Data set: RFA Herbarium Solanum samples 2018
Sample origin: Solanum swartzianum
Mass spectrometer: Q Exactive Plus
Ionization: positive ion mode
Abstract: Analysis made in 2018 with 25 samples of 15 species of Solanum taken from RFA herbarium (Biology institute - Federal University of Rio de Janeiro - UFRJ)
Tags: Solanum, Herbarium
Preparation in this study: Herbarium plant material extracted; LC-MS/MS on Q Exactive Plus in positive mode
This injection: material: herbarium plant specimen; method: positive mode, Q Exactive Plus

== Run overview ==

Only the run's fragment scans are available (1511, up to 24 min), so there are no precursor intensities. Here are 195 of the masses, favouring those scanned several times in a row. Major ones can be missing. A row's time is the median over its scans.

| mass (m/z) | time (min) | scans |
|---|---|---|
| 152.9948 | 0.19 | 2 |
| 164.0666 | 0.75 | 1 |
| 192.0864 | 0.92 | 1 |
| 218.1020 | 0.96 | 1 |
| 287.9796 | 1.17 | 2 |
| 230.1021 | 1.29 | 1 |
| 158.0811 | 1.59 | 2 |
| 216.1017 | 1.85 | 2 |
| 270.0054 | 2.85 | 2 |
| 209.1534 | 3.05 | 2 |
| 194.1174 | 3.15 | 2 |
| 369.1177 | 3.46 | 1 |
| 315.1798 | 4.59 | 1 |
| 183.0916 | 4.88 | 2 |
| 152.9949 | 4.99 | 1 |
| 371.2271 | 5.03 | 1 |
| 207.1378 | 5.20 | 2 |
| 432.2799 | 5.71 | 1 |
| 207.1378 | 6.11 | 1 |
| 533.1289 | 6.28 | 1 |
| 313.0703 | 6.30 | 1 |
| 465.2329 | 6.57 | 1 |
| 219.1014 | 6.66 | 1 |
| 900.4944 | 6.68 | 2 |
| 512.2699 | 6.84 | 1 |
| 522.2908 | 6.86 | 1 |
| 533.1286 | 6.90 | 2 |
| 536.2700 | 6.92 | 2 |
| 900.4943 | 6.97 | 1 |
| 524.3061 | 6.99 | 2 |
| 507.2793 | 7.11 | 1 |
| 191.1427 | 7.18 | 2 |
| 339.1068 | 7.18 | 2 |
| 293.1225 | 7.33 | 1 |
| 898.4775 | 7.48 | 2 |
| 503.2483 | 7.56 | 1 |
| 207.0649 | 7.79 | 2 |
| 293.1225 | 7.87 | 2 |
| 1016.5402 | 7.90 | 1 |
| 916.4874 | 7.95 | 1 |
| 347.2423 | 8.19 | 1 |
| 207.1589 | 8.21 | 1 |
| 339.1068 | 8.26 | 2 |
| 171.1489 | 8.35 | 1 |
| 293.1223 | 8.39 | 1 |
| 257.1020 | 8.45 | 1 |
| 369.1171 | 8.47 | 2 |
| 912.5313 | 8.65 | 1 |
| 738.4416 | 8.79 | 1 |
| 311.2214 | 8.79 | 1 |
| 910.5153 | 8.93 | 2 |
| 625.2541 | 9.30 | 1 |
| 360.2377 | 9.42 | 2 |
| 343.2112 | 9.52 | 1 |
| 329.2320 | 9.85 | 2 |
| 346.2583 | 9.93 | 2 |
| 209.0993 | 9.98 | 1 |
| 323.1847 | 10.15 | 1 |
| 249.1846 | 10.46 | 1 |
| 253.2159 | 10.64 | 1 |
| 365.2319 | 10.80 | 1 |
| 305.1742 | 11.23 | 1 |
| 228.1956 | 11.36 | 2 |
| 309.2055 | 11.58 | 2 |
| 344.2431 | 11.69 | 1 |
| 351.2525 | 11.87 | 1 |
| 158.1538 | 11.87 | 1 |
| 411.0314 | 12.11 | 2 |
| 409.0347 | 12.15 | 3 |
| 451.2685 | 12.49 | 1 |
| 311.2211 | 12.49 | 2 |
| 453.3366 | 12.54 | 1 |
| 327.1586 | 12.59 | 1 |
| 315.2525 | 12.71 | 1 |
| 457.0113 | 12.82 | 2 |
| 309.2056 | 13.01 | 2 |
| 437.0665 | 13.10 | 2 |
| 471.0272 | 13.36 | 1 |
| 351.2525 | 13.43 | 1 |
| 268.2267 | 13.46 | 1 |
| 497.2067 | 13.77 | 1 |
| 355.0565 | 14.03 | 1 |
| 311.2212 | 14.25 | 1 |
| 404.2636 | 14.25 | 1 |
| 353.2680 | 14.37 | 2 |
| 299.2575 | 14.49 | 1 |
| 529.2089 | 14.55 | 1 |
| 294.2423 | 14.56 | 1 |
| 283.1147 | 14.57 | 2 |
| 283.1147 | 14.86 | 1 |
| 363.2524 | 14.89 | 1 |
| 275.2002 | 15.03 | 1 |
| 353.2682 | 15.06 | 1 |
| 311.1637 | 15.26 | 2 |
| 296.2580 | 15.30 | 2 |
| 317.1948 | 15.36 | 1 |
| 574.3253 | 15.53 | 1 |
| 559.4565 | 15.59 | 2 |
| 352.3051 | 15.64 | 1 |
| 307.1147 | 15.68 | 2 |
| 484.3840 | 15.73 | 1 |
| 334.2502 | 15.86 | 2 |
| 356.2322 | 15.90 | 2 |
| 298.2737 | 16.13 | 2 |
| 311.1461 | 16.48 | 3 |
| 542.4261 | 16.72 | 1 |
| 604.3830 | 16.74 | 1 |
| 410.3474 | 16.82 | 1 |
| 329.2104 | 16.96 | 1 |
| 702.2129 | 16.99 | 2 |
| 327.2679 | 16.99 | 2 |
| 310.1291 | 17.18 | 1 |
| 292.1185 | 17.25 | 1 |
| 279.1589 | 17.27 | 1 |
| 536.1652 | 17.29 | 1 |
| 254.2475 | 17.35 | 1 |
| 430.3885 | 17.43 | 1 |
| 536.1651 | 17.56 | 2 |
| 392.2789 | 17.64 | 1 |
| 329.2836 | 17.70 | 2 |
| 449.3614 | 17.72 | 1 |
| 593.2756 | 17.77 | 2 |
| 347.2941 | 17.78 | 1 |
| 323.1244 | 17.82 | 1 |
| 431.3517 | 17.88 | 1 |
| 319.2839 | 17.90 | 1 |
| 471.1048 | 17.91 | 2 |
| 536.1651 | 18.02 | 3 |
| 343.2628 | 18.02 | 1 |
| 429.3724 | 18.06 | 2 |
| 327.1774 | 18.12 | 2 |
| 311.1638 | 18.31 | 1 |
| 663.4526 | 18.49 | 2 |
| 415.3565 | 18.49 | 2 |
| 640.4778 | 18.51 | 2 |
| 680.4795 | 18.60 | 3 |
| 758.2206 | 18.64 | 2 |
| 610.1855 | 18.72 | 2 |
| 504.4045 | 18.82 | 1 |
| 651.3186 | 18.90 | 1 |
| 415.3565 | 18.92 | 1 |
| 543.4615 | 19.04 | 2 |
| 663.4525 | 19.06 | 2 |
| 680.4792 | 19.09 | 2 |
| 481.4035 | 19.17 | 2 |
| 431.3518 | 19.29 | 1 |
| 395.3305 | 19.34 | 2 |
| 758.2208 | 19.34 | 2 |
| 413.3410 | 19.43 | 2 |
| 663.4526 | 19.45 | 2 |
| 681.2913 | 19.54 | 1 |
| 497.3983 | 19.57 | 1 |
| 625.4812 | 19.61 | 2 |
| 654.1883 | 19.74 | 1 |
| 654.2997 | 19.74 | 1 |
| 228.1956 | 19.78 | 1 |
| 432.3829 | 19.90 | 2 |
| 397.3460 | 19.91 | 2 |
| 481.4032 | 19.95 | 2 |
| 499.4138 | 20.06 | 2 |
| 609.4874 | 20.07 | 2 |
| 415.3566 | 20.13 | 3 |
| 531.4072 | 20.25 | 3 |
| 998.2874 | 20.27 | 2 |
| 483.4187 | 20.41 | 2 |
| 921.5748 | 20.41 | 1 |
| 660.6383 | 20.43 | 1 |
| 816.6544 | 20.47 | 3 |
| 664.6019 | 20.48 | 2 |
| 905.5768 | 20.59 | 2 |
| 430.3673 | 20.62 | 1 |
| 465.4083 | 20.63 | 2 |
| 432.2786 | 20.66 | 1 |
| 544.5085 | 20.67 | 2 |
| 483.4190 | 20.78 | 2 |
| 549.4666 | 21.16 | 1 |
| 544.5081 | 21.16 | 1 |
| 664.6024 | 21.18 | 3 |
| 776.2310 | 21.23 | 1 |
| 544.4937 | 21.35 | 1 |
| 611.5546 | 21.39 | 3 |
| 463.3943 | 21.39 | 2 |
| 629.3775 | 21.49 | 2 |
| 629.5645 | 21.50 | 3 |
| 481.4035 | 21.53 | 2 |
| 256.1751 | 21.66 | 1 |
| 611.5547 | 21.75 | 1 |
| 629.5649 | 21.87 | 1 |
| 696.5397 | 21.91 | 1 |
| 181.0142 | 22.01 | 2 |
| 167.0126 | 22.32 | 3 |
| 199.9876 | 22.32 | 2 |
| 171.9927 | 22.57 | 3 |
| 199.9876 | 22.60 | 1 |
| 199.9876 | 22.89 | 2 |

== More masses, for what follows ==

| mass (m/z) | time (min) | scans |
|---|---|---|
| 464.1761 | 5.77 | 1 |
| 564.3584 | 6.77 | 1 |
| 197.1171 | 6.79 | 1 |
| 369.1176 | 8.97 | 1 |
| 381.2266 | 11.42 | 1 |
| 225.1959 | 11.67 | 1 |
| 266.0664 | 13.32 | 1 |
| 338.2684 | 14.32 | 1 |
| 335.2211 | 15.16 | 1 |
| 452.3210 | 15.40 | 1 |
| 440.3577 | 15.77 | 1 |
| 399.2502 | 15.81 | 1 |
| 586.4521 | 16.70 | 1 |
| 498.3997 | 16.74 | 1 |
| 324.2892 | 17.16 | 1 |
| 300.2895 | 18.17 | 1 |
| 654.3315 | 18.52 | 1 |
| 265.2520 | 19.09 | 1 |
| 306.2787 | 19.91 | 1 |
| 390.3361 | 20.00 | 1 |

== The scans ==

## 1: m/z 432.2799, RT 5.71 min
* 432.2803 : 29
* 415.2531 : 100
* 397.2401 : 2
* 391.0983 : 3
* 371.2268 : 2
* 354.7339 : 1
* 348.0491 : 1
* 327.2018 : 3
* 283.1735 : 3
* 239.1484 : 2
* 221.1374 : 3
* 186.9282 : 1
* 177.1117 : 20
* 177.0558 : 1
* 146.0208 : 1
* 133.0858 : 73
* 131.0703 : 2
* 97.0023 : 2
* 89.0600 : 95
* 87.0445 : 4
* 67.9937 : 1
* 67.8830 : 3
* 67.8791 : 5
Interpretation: [M+NH4]+ of C18H38O10; best candidate, uncertain: Nonaethylene glycol, OCCOCCOCCOCCOCCOCCOCCOCCOCCO. Confidence 0.52. Likely class: Organooxygen compounds.
Peak formulas, by exact mass: 87.0445: C4H7O2+; 89.0600: C4H9O2+; 133.0858: C6H13O3+; 177.1117: C8H17O4+; 415.2531: C18H39O10+ (NH3 lost); 432.2803: C18H42NO10+ precursor
Chance of each structure for C18H38O10 [M+NH4]+: Nonaethylene glycol, OCCOCCOCCOCCOCCOCCOCCOCCOCCO (52%); none of these (48%)

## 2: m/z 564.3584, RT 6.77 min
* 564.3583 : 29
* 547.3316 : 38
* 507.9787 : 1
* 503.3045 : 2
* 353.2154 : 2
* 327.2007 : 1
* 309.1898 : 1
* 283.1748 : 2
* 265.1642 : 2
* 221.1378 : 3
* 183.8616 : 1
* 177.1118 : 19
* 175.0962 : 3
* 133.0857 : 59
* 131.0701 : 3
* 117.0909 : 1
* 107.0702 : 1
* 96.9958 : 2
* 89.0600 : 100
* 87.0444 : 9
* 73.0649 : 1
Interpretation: C24H50O13, seen as [M+NH4]+. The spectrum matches dodecaethylene glycol, OCCOCCOCCOCCOCCOCCOCCOCCOCCOCCOCCOCCO (MSI level 2). A positional isomer or stereoisomer could give the same spectrum. Belongs to Organic oxygen compounds > Organooxygen compounds.
Peak formulas, by exact mass: 73.0649: C4H9O+; 87.0444: C4H7O2+; 89.0600: C4H9O2+; 117.0909: C6H13O2+; 131.0701: C6H11O3+; 133.0857: C6H13O3+; 175.0962: C8H15O4+; 177.1118: C8H17O4+; 221.1378: C10H21O5+; 265.1642: C12H25O6+; 309.1898: C14H29O7+; 503.3045: C22H47O12+ (C2H7NO lost); 547.3316: C24H51O13+ (NH3 lost); 564.3583: C24H54NO13+ precursor

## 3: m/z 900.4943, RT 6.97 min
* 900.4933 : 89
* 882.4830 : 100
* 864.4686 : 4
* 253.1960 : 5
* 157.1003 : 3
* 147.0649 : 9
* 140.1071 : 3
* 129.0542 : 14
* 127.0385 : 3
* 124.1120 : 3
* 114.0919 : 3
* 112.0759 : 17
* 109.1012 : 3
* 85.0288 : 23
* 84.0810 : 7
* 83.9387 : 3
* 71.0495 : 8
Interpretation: Tentatively CC1CNC2(OC3CC4C5CC=C6CC(OC7OC(CO)C(O)C(OC8OC(CO)C(O)C(O)C8O)C7OC7OC(C)C(O)C(O)C7O)CCC6(C)C5CCC4(C)C3C2C)C(O)C1 or a related isomer (C45H73NO17, [M+H]+). Confidence 0.52. Likely class: Steroids and steroid derivatives.
Peak formulas, by exact mass: 71.0495: C4H7O+; 84.0810: C5H10N+; 85.0288: C4H5O2+; 112.0759: C6H10NO+; 129.0542: C6H9O3+; 147.0649: C6H11O4+; 882.4830: C45H72NO16+ (H2O lost); 900.4933: C45H74NO17+ precursor

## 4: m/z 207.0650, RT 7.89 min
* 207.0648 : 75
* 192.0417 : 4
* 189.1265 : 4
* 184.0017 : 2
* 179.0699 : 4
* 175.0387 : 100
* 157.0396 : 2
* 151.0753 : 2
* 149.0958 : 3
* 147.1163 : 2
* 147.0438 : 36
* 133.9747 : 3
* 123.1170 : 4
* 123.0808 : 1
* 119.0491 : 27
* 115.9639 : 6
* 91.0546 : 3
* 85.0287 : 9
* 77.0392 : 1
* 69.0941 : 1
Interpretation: Sinapic acid, C11H12O5, [M+H-H2O]+, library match (level 2). SMILES COc1cc(C=CC(=O)O)cc(OC)c1O Regioisomers cannot be ruled out by MS2.
Peak formulas, by exact mass: 77.0392: C6H5+ phenyl; 91.0546: C7H7+ benzyl/tropylium; 119.0491: C8H7O+ (C3H4O3 lost); 147.0438: C9H7O2+ coumaroyl acylium; 175.0387: C10H7O3+ (CH4O lost); 179.0699: C10H11O3+ (CO lost); 207.0648: C11H11O4+ precursor

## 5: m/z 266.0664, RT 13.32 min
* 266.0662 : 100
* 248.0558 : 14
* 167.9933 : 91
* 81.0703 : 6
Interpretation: [M+H]+ of C13H15NOS2; best candidate, uncertain: 2-(1,3-benzothiazol-2-ylsulfanyl)cyclohexan-1-ol, OC1CCCCC1Sc1nc2ccccc2s1. Confidence 0.69. Likely class: Benzothiazoles.
Peak formulas, by exact mass: 81.0703: C6H9+; 167.9933: C7H6NS2+ (C6H10O lost); 248.0558: C13H14NS2+ (H2O lost); 266.0662: C13H16NOS2+ precursor
Chance of each structure for C13H15NOS2 [M+H]+: 2-(1,3-benzothiazol-2-ylsulfanyl)cyclohexan-1-ol, OC1CCCCC1Sc1nc2ccccc2s1 (69%); none of these (31%)

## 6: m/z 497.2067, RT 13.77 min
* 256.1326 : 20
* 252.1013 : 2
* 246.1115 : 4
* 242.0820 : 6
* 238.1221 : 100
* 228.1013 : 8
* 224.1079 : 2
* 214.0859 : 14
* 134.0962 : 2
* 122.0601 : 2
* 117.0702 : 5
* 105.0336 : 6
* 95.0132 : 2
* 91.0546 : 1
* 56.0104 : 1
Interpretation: [M+H]+ of C30H28N2O5; best candidate, uncertain: O=C(NC(COC(=O)C(Cc1ccccc1)NC(=O)c1ccco1)Cc1ccccc1)c1ccccc1. Confidence 0.67. Likely class: Carboxylic acids and derivatives.
Peak formulas, by exact mass: 105.0336: C7H5O+; 117.0702: C9H9+; 214.0859: C13H12NO2+; 228.1013: C14H14NO2+; 238.1221: C16H16NO+; 246.1115: C14H16NO3+; 256.1326: C16H18NO2+
Chance of each structure for C30H28N2O5 [M+H]+: O=C(NC(COC(=O)C(Cc1ccccc1)NC(=O)c1ccco1)Cc1ccccc1)c1ccccc1 (67%); none of these (33%)

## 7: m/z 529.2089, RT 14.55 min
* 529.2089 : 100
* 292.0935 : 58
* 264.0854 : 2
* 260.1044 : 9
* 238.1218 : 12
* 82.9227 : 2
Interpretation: [M+Na]+ of C32H30N2O4; best candidate, uncertain: Asperphenamate, O=C(NC(COC(=O)C(Cc1ccccc1)NC(=O)c1ccccc1)Cc1ccccc1)c1ccccc1. Confidence 0.67. Likely class: Carboxylic acids and derivatives.
Peak formulas, by exact mass: 238.1218: C16H16NO+; 260.1044: C16H15NNaO+; 292.0935: C16H15NNaO3+; 529.2089: C32H30N2NaO4+ precursor
Chance of each structure for C32H30N2O4 [M+Na]+: Asperphenamate, O=C(NC(COC(=O)C(Cc1ccccc1)NC(=O)c1ccccc1)Cc1ccccc1)c1ccccc1 (67%); Aurantiamide benzoate, O=C(NC(Cc1ccccc1)C(=O)NC(COC(=O)c1ccccc1)Cc1ccccc1)c1ccccc1 (4%); none of these (29%)

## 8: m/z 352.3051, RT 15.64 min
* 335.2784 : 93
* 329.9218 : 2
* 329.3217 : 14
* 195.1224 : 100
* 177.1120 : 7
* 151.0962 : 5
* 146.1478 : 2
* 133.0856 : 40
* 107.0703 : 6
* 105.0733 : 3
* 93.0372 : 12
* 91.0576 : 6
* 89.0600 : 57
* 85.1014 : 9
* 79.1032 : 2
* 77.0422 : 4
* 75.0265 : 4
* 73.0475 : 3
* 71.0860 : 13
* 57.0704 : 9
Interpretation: Tentatively 2-[2-[2-(2-decoxyethoxy)ethoxy]ethoxy]ethanol, CCCCCCCCCCOCCOCCOCCOCCO or a related isomer (C18H38O5, [M+NH4]+). Confidence 0.64. Likely class: Organooxygen compounds.
Peak formulas, by exact mass: 57.0704: C4H9+; 71.0860: C5H11+; 85.1014: C6H13+; 107.0703: C4H11O3+; 151.0962: C6H15O4+; 195.1224: C8H19O5+; 335.2784: C18H39O5+ (NH3 lost)

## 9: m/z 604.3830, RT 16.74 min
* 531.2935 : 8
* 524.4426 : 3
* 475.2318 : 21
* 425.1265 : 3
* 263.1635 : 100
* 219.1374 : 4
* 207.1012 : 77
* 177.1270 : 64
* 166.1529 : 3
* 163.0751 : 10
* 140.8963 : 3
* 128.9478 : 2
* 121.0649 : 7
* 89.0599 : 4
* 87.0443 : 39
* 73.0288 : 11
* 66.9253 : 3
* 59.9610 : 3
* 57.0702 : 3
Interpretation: [M+NH4]+ of C34H50O8, probably Cc1cc(CCC(=O)OCCOCCOCCOC(=O)CCc2cc(C)c(O)c(C(C)(C)C)c2)cc(C(C)(C)C)c1O. Confidence 0.82. Likely class: Benzene and substituted derivatives.
Peak formulas, by exact mass: 73.0288: C3H5O2+; 87.0443: C4H7O2+; 121.0649: C8H9O+; 163.0751: C10H11O2+; 177.1270: C12H17O+; 207.1012: C12H15O3+; 219.1374: C14H19O2+; 263.1635: C16H23O3+; 475.2318: C26H35O8+; 531.2935: C30H43O8+ (C4H11N lost)
Chance of each structure for C34H50O8 [M+NH4]+: Cc1cc(CCC(=O)OCCOCCOCCOC(=O)CCc2cc(C)c(O)c(C(C)(C)C)c2)cc(C(C)(C)C)c1O (82%); none of these (18%)

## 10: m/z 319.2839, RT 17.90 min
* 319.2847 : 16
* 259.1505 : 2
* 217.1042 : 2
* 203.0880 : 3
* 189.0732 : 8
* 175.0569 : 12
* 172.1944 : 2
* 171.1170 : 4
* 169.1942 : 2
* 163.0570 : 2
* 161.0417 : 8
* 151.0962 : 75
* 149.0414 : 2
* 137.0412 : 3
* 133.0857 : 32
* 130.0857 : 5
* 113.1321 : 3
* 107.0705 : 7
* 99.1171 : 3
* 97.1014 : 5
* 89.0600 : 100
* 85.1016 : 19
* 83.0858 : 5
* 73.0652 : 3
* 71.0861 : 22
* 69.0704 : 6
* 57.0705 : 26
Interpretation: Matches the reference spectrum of Triethylene Glycol Monododecyl Ether. Formula C18H38O4, ion [M+H]+, structure CCCCCCCCCCCCOCCOCCOCCO. Chain isomers are possible.
Peak formulas, by exact mass: 57.0705: C4H9+; 71.0861: C5H11+; 73.0652: C4H9O+; 85.1016: C6H13+; 97.1014: C7H13+; 99.1171: C7H15+; 107.0705: C4H11O3+; 151.0962: C6H15O4+; 319.2847: C18H39O4+ precursor

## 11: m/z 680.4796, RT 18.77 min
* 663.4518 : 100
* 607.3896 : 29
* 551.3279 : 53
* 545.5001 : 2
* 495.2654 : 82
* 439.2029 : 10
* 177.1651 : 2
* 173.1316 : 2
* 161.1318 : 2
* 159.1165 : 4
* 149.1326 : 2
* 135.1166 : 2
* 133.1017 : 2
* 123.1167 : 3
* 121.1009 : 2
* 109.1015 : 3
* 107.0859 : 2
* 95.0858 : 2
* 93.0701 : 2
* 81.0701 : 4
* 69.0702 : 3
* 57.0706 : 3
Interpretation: [M+NH4]+ of C42H63O4P, probably Tris(2,4-di-tert-butylphenyl)phosphate, CC(C)(C)c1ccc(OP(=O)(Oc2ccc(C(C)(C)C)cc2C(C)(C)C)Oc2ccc(C(C)(C)C)cc2C(C)(C)C)c(C(C)(C)C)c1. Confidence 0.71. Likely class: Organic phosphoric acids and derivatives.
Peak formulas, by exact mass: 81.0701: C6H9+; 439.2029: C26H32O4P+; 495.2654: C30H40O4P+; 551.3279: C34H48O4P+; 607.3896: C38H56O4P+ (C4H11N lost); 663.4518: C42H64O4P+ (NH3 lost)
Chance of each structure for C42H63O4P [M+NH4]+: Tris(2,4-di-tert-butylphenyl)phosphate, CC(C)(C)c1ccc(OP(=O)(Oc2ccc(C(C)(C)C)cc2C(C)(C)C)Oc2ccc(C(C)(C)C)cc2C(C)(C)C)c(C(C)(C)C)c1 (71%); tris(3,5-ditert-butylphenyl) phosphate, CC(C)(C)c1cc(OP(=O)(Oc2cc(C(C)(C)C)cc(C(C)(C)C)c2)Oc2cc(C(C)(C)C)cc(C(C)(C)C)c2)cc(C(C)(C)C)c1 (4%); none of these (25%)

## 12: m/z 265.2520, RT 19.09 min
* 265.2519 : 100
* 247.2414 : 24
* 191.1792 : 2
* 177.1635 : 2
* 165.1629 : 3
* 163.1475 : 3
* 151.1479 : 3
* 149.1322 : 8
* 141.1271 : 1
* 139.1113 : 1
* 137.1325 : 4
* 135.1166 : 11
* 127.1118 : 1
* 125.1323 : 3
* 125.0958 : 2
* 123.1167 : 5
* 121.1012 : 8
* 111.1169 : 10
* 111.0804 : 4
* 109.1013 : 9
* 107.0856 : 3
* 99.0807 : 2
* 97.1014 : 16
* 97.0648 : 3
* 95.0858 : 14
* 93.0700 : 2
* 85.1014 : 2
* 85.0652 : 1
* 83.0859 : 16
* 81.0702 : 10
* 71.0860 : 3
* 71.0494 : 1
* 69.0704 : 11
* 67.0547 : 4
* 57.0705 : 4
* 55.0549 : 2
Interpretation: [M+H-H2O]+ of FA 18:1, C18H34O2; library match, given at the level the spectrum supports.
Peak formulas, by exact mass: 55.0549: C4H7+; 57.0705: C4H9+; 67.0547: C5H7+; 69.0704: C5H9+; 71.0494: C4H7O+; 71.0860: C5H11+; 81.0702: C6H9+; 83.0859: C6H11+; 85.0652: C5H9O+; 85.1014: C6H13+; 93.0700: C7H9+; 95.0858: C7H11+; 97.0648: C6H9O+; 97.1014: C7H13+; 99.0807: C6H11O+; 107.0856: C8H11+; 109.1013: C8H13+; 111.0804: C7H11O+; 111.1169: C8H15+; 121.1012: C9H13+; 123.1167: C9H15+; 125.0958: C8H13O+; 125.1323: C9H17+; 127.1118: C8H15O+; 135.1166: C10H15+; 137.1325: C10H17+; 139.1113: C9H15O+; 149.1322: C11H17+; 151.1479: C11H19+; 163.1475: C12H19+; 165.1629: C12H21+; 177.1635: C13H21+ (C5H12O lost); 191.1792: C14H23+ (C4H10O lost); 247.2414: C18H31+ (H2O lost); 265.2519: C18H33O+ precursor

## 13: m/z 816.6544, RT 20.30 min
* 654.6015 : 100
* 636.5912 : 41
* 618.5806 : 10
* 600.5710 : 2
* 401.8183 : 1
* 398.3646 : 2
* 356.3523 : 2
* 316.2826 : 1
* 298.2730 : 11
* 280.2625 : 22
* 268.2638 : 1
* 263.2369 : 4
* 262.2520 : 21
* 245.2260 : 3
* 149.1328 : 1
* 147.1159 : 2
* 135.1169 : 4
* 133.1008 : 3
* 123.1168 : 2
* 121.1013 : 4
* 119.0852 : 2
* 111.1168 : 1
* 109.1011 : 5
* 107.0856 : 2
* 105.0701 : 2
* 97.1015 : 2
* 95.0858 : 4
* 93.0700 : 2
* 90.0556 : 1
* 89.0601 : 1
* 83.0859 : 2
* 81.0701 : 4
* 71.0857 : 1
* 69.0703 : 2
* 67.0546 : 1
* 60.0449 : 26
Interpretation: A weak lead: HexCer 40:1;O4, C46H89NO10, [M+H]+. Confidence 0.66.
Peak formulas, by exact mass: 60.0449: C2H6NO+; 81.0701: C6H9+; 95.0858: C7H11+; 109.1011: C8H13+; 121.1013: C9H13+; 262.2520: C18H32N+; 280.2625: C18H34NO+; 298.2730: C18H36NO2+; 618.5806: C40H76NO3+; 636.5912: C40H78NO4+; 654.6015: C40H80NO5+

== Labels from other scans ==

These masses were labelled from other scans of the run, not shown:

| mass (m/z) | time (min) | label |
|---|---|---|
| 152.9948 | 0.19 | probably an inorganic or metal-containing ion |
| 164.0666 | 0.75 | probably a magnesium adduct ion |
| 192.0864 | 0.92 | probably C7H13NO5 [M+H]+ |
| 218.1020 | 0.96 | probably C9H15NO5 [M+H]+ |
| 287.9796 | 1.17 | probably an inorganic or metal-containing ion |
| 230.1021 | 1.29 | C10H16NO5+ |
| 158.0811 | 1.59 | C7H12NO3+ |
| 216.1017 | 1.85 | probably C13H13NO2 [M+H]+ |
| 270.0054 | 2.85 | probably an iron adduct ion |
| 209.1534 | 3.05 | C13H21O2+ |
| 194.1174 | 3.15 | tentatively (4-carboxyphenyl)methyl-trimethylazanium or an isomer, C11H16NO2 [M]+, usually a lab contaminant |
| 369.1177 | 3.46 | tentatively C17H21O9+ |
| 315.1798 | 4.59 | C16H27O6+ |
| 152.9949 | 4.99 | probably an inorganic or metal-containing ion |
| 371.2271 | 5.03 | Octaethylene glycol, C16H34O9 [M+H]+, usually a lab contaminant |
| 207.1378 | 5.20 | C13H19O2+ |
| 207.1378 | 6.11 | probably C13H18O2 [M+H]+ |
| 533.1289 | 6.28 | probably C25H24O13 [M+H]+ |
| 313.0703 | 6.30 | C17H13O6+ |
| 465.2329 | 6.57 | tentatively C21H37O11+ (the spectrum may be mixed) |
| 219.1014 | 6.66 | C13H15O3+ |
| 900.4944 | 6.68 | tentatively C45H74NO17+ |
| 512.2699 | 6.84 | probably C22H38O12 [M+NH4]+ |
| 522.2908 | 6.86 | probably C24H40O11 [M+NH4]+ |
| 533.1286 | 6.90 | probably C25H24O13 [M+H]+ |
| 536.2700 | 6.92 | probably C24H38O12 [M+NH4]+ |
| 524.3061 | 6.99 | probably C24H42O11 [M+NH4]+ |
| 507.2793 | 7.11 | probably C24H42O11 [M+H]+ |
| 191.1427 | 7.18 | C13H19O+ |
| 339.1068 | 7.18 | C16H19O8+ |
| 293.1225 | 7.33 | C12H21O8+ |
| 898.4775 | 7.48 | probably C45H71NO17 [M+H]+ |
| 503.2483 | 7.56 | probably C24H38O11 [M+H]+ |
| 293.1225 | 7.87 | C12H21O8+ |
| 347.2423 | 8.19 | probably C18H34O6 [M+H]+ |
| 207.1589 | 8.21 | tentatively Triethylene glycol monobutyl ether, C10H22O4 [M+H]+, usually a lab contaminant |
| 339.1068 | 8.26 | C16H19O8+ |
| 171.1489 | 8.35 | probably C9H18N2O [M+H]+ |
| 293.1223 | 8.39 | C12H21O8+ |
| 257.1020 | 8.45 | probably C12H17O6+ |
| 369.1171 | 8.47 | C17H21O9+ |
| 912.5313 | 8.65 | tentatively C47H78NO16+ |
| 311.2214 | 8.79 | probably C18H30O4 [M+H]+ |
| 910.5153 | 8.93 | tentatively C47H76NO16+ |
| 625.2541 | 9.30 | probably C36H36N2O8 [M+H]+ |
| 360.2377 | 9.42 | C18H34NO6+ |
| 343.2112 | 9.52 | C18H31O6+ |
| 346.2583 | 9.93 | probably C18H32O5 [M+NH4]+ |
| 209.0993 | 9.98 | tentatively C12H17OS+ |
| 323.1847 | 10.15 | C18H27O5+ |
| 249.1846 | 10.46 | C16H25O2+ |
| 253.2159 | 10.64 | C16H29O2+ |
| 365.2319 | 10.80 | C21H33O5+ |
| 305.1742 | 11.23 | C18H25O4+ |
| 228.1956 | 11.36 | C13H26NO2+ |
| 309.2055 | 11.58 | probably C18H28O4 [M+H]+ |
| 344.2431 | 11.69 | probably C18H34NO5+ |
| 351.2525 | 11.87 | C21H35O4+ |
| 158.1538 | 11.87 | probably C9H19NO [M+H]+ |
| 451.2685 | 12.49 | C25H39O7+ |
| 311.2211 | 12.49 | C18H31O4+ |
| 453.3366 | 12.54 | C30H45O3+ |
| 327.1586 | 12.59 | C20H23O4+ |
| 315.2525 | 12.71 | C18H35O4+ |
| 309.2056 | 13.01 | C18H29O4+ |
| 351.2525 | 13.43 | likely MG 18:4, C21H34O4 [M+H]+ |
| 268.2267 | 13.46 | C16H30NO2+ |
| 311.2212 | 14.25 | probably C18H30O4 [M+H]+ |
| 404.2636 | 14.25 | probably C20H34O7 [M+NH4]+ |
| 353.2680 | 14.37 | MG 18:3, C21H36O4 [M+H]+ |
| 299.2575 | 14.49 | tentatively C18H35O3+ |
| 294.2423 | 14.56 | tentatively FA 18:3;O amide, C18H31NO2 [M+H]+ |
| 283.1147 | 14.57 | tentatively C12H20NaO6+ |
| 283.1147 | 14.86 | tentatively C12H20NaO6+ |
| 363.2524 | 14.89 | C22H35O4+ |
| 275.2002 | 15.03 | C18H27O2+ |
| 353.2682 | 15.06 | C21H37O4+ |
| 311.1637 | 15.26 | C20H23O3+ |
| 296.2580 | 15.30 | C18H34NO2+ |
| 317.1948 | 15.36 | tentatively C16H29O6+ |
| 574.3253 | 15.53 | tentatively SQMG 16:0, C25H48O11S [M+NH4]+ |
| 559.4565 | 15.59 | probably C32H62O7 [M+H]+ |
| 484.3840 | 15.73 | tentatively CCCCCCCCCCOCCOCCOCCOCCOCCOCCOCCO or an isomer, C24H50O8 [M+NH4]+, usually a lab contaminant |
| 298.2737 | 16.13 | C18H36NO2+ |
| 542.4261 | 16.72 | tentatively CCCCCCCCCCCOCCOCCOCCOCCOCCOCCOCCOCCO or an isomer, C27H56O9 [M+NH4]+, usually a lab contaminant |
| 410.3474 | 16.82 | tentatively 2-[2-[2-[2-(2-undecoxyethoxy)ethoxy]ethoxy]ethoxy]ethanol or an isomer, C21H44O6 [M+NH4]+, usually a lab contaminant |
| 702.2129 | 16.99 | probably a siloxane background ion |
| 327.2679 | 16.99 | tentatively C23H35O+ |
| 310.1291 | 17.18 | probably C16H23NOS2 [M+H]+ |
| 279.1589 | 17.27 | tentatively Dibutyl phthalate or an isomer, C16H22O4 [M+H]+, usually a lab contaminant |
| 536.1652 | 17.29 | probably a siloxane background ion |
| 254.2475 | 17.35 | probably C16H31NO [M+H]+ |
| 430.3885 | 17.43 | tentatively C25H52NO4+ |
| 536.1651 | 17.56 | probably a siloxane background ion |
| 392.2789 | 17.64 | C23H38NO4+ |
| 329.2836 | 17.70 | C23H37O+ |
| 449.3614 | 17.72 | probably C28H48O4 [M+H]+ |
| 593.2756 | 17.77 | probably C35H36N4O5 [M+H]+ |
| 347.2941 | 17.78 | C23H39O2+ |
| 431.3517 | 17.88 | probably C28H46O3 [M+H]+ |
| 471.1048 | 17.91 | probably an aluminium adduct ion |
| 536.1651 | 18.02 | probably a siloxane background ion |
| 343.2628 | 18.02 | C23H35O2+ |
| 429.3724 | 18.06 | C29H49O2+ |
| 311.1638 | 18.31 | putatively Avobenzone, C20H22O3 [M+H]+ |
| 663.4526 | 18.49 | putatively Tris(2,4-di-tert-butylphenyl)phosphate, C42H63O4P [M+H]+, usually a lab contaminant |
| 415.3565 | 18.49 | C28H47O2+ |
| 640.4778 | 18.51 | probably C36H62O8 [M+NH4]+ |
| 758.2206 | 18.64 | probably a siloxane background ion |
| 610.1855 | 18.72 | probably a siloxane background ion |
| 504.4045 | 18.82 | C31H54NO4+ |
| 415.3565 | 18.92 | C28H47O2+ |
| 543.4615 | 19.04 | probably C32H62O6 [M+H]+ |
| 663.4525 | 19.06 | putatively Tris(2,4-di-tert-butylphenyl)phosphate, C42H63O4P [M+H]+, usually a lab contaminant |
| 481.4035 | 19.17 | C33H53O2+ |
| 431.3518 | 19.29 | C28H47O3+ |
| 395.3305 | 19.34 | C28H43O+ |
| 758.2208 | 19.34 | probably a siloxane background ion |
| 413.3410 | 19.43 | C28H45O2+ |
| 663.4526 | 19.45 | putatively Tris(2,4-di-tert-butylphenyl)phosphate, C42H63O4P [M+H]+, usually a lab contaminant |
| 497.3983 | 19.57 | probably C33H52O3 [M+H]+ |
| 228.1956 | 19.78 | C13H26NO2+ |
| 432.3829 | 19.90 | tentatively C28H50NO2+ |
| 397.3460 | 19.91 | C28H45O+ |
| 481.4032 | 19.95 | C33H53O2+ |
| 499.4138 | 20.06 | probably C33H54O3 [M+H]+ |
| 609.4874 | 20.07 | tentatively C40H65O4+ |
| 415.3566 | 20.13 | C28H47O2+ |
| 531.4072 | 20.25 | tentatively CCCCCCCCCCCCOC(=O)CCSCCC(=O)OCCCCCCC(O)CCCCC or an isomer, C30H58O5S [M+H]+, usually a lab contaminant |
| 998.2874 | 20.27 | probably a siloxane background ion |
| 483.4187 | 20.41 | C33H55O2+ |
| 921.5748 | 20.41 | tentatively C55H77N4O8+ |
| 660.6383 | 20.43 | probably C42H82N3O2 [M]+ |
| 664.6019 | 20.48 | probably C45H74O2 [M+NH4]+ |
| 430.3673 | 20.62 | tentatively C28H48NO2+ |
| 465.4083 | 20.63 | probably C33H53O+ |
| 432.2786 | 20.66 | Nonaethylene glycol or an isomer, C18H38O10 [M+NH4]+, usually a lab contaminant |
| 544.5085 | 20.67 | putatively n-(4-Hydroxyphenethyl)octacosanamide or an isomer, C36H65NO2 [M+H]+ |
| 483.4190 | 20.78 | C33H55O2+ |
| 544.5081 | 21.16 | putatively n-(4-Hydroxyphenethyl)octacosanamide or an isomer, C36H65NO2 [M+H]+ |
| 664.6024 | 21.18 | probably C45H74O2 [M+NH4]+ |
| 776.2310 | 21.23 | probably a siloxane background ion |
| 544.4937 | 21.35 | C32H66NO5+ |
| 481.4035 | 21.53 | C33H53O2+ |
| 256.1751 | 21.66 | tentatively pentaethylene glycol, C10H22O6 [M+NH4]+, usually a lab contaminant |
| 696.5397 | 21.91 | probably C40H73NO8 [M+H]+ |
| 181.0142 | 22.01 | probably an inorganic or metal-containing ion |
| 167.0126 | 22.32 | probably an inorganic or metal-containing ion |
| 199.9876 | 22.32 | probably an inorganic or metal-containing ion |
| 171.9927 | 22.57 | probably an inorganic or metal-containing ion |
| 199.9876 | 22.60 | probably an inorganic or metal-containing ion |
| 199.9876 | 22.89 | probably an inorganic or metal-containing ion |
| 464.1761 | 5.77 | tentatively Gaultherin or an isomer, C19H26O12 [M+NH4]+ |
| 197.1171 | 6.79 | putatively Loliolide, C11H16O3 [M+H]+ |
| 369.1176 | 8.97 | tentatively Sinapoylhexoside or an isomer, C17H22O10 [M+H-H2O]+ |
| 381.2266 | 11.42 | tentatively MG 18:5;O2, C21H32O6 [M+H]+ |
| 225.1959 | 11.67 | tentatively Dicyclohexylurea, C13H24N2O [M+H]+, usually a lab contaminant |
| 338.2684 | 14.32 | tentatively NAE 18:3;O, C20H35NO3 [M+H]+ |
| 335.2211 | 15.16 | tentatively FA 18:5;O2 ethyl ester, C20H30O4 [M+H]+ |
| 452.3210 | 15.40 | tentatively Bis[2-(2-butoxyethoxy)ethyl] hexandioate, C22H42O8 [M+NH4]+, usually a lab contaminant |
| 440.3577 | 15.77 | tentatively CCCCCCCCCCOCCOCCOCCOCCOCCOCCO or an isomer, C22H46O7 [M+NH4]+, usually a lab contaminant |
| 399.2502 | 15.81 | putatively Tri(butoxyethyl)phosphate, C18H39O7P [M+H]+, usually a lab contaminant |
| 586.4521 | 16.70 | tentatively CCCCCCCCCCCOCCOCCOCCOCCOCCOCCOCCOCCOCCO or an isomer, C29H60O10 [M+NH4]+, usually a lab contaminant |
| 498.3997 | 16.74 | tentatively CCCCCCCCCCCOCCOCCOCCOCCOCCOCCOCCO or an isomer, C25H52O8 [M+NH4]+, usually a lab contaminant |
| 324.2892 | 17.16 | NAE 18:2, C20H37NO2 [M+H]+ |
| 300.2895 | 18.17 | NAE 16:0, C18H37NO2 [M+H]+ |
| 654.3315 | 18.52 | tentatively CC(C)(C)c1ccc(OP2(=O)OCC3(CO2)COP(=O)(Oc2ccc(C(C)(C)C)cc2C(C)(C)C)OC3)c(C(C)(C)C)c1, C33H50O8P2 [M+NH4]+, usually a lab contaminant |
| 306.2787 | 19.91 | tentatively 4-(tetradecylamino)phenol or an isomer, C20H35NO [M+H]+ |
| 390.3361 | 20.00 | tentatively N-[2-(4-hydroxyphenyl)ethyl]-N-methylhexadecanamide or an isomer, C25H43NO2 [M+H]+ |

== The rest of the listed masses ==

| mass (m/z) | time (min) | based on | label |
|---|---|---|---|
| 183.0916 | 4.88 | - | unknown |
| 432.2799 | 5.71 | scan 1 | tentatively Nonaethylene glycol, C18H38O10 [M+NH4]+, usually a lab contaminant |
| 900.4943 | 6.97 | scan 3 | tentatively CC1CNC2(OC3CC4C5CC=C6CC(OC7OC(CO)C(O)C(OC8OC(CO)C(O)C(O)C8O)C7OC7OC(C)C(O)C(O)C7O)CCC6(C)C5CCC4(C)C3C2C)C(O)C1 or an isomer, C45H73NO17 [M+H]+ |
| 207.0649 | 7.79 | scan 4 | putatively Sinapic acid, C11H12O5 [M+H-H2O]+ |
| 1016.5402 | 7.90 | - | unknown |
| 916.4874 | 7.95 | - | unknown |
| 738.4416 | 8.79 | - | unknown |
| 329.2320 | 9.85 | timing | probably [M+H]+ of the molecule that gives 346.2583 (C18H32O5) |
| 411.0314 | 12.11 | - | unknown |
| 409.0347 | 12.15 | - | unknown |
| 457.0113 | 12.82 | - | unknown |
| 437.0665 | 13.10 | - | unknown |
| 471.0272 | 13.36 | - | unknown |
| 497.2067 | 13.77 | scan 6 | tentatively O=C(NC(COC(=O)C(Cc1ccccc1)NC(=O)c1ccco1)Cc1ccccc1)c1ccccc1, C30H28N2O5 [M+H]+ |
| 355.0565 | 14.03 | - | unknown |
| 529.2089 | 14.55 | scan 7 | tentatively Asperphenamate, C32H30N2O4 [M+Na]+ |
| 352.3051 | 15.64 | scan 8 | tentatively 2-[2-[2-(2-decoxyethoxy)ethoxy]ethoxy]ethanol or an isomer, C18H38O5 [M+NH4]+, usually a lab contaminant |
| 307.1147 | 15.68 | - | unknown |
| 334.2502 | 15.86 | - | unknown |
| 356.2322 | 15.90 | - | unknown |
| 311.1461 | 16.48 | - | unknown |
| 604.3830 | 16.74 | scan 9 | likely Cc1cc(CCC(=O)OCCOCCOCCOC(=O)CCc2cc(C)c(O)c(C(C)(C)C)c2)cc(C(C)(C)C)c1O, C34H50O8 [M+NH4]+, usually a lab contaminant |
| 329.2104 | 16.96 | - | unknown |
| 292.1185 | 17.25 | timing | probably [M+H-H2O]+ of the molecule that gives 310.1291 (C16H23NOS2) |
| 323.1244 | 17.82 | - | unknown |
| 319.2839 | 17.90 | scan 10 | putatively Triethylene Glycol Monododecyl Ether or an isomer, C18H38O4 [M+H]+, usually a lab contaminant |
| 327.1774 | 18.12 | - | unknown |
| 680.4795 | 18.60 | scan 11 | likely Tris(2,4-di-tert-butylphenyl)phosphate, C42H63O4P [M+NH4]+, usually a lab contaminant |
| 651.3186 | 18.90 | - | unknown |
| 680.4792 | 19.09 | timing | probably [M+NH4]+ of the molecule that gives 663.4525 (putatively Tris(2,4-di-tert-butylphenyl)phosphate), usually a lab contaminant |
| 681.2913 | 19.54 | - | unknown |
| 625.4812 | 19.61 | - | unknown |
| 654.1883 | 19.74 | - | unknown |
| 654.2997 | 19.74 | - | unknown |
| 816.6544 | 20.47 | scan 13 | tentatively HexCer 40:1;O4, C46H89NO10 [M+H]+ |
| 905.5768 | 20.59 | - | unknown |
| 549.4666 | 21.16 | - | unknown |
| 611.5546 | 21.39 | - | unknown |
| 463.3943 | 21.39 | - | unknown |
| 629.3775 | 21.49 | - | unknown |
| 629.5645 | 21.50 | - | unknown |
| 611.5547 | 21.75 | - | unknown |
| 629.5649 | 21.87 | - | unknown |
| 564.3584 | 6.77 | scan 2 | putatively dodecaethylene glycol, C24H50O13 [M+NH4]+, usually a lab contaminant |
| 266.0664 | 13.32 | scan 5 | tentatively 2-(1,3-benzothiazol-2-ylsulfanyl)cyclohexan-1-ol, C13H15NOS2 [M+H]+, usually a lab contaminant |
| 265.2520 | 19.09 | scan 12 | putatively FA 18:1, C18H34O2 [M+H-H2O]+ |

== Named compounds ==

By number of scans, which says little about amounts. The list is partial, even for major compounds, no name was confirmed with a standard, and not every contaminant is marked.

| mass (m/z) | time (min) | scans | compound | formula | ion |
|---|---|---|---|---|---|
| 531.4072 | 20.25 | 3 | tentatively CCCCCCCCCCCCOC(=O)CCSCCC(=O)OCCCCCCC(O)CCCCC or an isomer, usually a lab contaminant | C30H58O5S | [M+H]+ |
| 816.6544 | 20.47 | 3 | tentatively HexCer 40:1;O4 | C46H89NO10 | [M+H]+ |
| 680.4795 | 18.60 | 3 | likely Tris(2,4-di-tert-butylphenyl)phosphate, usually a lab contaminant | C42H63O4P | [M+NH4]+ |
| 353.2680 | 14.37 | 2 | MG 18:3 | C21H36O4 | [M+H]+ |
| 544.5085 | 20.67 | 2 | putatively n-(4-Hydroxyphenethyl)octacosanamide or an isomer | C36H65NO2 | [M+H]+ |
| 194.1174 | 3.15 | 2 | tentatively (4-carboxyphenyl)methyl-trimethylazanium or an isomer, usually a lab contaminant | C11H16NO2 | [M]+ |
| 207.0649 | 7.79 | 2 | putatively Sinapic acid | C11H12O5 | [M+H-H2O]+ |
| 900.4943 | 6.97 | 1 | tentatively CC1CNC2(OC3CC4C5CC=C6CC(OC7OC(CO)C(O)C(OC8OC(CO)C(O)C(O)C8O)C7OC7OC(C)C(O)C(O)C7O)CCC6(C)C5CCC4(C)C3C2C)C(O)C1 or an isomer | C45H73NO17 | [M+H]+ |
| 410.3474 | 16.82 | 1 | tentatively 2-[2-[2-[2-(2-undecoxyethoxy)ethoxy]ethoxy]ethoxy]ethanol or an isomer, usually a lab contaminant | C21H44O6 | [M+NH4]+ |
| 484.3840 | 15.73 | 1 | tentatively CCCCCCCCCCOCCOCCOCCOCCOCCOCCOCCO or an isomer, usually a lab contaminant | C24H50O8 | [M+NH4]+ |
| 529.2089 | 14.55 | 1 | tentatively Asperphenamate | C32H30N2O4 | [M+Na]+ |
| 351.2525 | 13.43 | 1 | likely MG 18:4 | C21H34O4 | [M+H]+ |
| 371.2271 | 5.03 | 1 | Octaethylene glycol, usually a lab contaminant | C16H34O9 | [M+H]+ |
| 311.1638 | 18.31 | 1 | putatively Avobenzone | C20H22O3 | [M+H]+ |
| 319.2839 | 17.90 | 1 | putatively Triethylene Glycol Monododecyl Ether or an isomer, usually a lab contaminant | C18H38O4 | [M+H]+ |
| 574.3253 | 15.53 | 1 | tentatively SQMG 16:0 | C25H48O11S | [M+NH4]+ |
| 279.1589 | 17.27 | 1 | tentatively Dibutyl phthalate or an isomer, usually a lab contaminant | C16H22O4 | [M+H]+ |
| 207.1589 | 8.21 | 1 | tentatively Triethylene glycol monobutyl ether, usually a lab contaminant | C10H22O4 | [M+H]+ |
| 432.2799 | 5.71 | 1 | tentatively Nonaethylene glycol, usually a lab contaminant | C18H38O10 | [M+NH4]+ |
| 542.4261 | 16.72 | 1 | tentatively CCCCCCCCCCCOCCOCCOCCOCCOCCOCCOCCOCCO or an isomer, usually a lab contaminant | C27H56O9 | [M+NH4]+ |
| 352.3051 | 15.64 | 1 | tentatively 2-[2-[2-(2-decoxyethoxy)ethoxy]ethoxy]ethanol or an isomer, usually a lab contaminant | C18H38O5 | [M+NH4]+ |
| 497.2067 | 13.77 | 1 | tentatively O=C(NC(COC(=O)C(Cc1ccccc1)NC(=O)c1ccco1)Cc1ccccc1)c1ccccc1 | C30H28N2O5 | [M+H]+ |
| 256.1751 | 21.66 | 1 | tentatively pentaethylene glycol, usually a lab contaminant | C10H22O6 | [M+NH4]+ |
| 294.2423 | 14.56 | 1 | tentatively FA 18:3;O amide | C18H31NO2 | [M+H]+ |
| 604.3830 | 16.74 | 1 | likely Cc1cc(CCC(=O)OCCOCCOCCOC(=O)CCc2cc(C)c(O)c(C(C)(C)C)c2)cc(C(C)(C)C)c1O, usually a lab contaminant | C34H50O8 | [M+NH4]+ |
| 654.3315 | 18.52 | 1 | tentatively CC(C)(C)c1ccc(OP2(=O)OCC3(CO2)COP(=O)(Oc2ccc(C(C)(C)C)cc2C(C)(C)C)OC3)c(C(C)(C)C)c1, usually a lab contaminant | C33H50O8P2 | [M+NH4]+ |
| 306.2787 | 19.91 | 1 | tentatively 4-(tetradecylamino)phenol or an isomer | C20H35NO | [M+H]+ |
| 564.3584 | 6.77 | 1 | putatively dodecaethylene glycol, usually a lab contaminant | C24H50O13 | [M+NH4]+ |
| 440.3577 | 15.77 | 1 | tentatively CCCCCCCCCCOCCOCCOCCOCCOCCOCCO or an isomer, usually a lab contaminant | C22H46O7 | [M+NH4]+ |
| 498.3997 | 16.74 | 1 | tentatively CCCCCCCCCCCOCCOCCOCCOCCOCCOCCOCCO or an isomer, usually a lab contaminant | C25H52O8 | [M+NH4]+ |
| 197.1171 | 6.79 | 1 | putatively Loliolide | C11H16O3 | [M+H]+ |
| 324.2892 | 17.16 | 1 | NAE 18:2 | C20H37NO2 | [M+H]+ |
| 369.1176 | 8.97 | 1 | tentatively Sinapoylhexoside or an isomer | C17H22O10 | [M+H-H2O]+ |
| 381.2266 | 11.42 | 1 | tentatively MG 18:5;O2 | C21H32O6 | [M+H]+ |
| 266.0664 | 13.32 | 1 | tentatively 2-(1,3-benzothiazol-2-ylsulfanyl)cyclohexan-1-ol, usually a lab contaminant | C13H15NOS2 | [M+H]+ |
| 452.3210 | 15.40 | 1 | tentatively Bis[2-(2-butoxyethoxy)ethyl] hexandioate, usually a lab contaminant | C22H42O8 | [M+NH4]+ |
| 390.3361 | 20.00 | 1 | tentatively N-[2-(4-hydroxyphenyl)ethyl]-N-methylhexadecanamide or an isomer | C25H43NO2 | [M+H]+ |
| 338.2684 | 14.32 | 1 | tentatively NAE 18:3;O | C20H35NO3 | [M+H]+ |
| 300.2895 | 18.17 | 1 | NAE 16:0 | C18H37NO2 | [M+H]+ |
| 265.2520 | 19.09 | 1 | putatively FA 18:1 | C18H34O2 | [M+H-H2O]+ |
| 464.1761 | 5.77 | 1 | tentatively Gaultherin or an isomer | C19H26O12 | [M+NH4]+ |
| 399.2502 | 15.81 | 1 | putatively Tri(butoxyethyl)phosphate, usually a lab contaminant | C18H39O7P | [M+H]+ |
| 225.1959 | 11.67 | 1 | tentatively Dicyclohexylurea, usually a lab contaminant | C13H24N2O | [M+H]+ |
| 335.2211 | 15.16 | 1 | tentatively FA 18:5;O2 ethyl ester | C20H30O4 | [M+H]+ |
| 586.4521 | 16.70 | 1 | tentatively CCCCCCCCCCCOCCOCCOCCOCCOCCOCCOCCOCCOCCO or an isomer, usually a lab contaminant | C29H60O10 | [M+NH4]+ |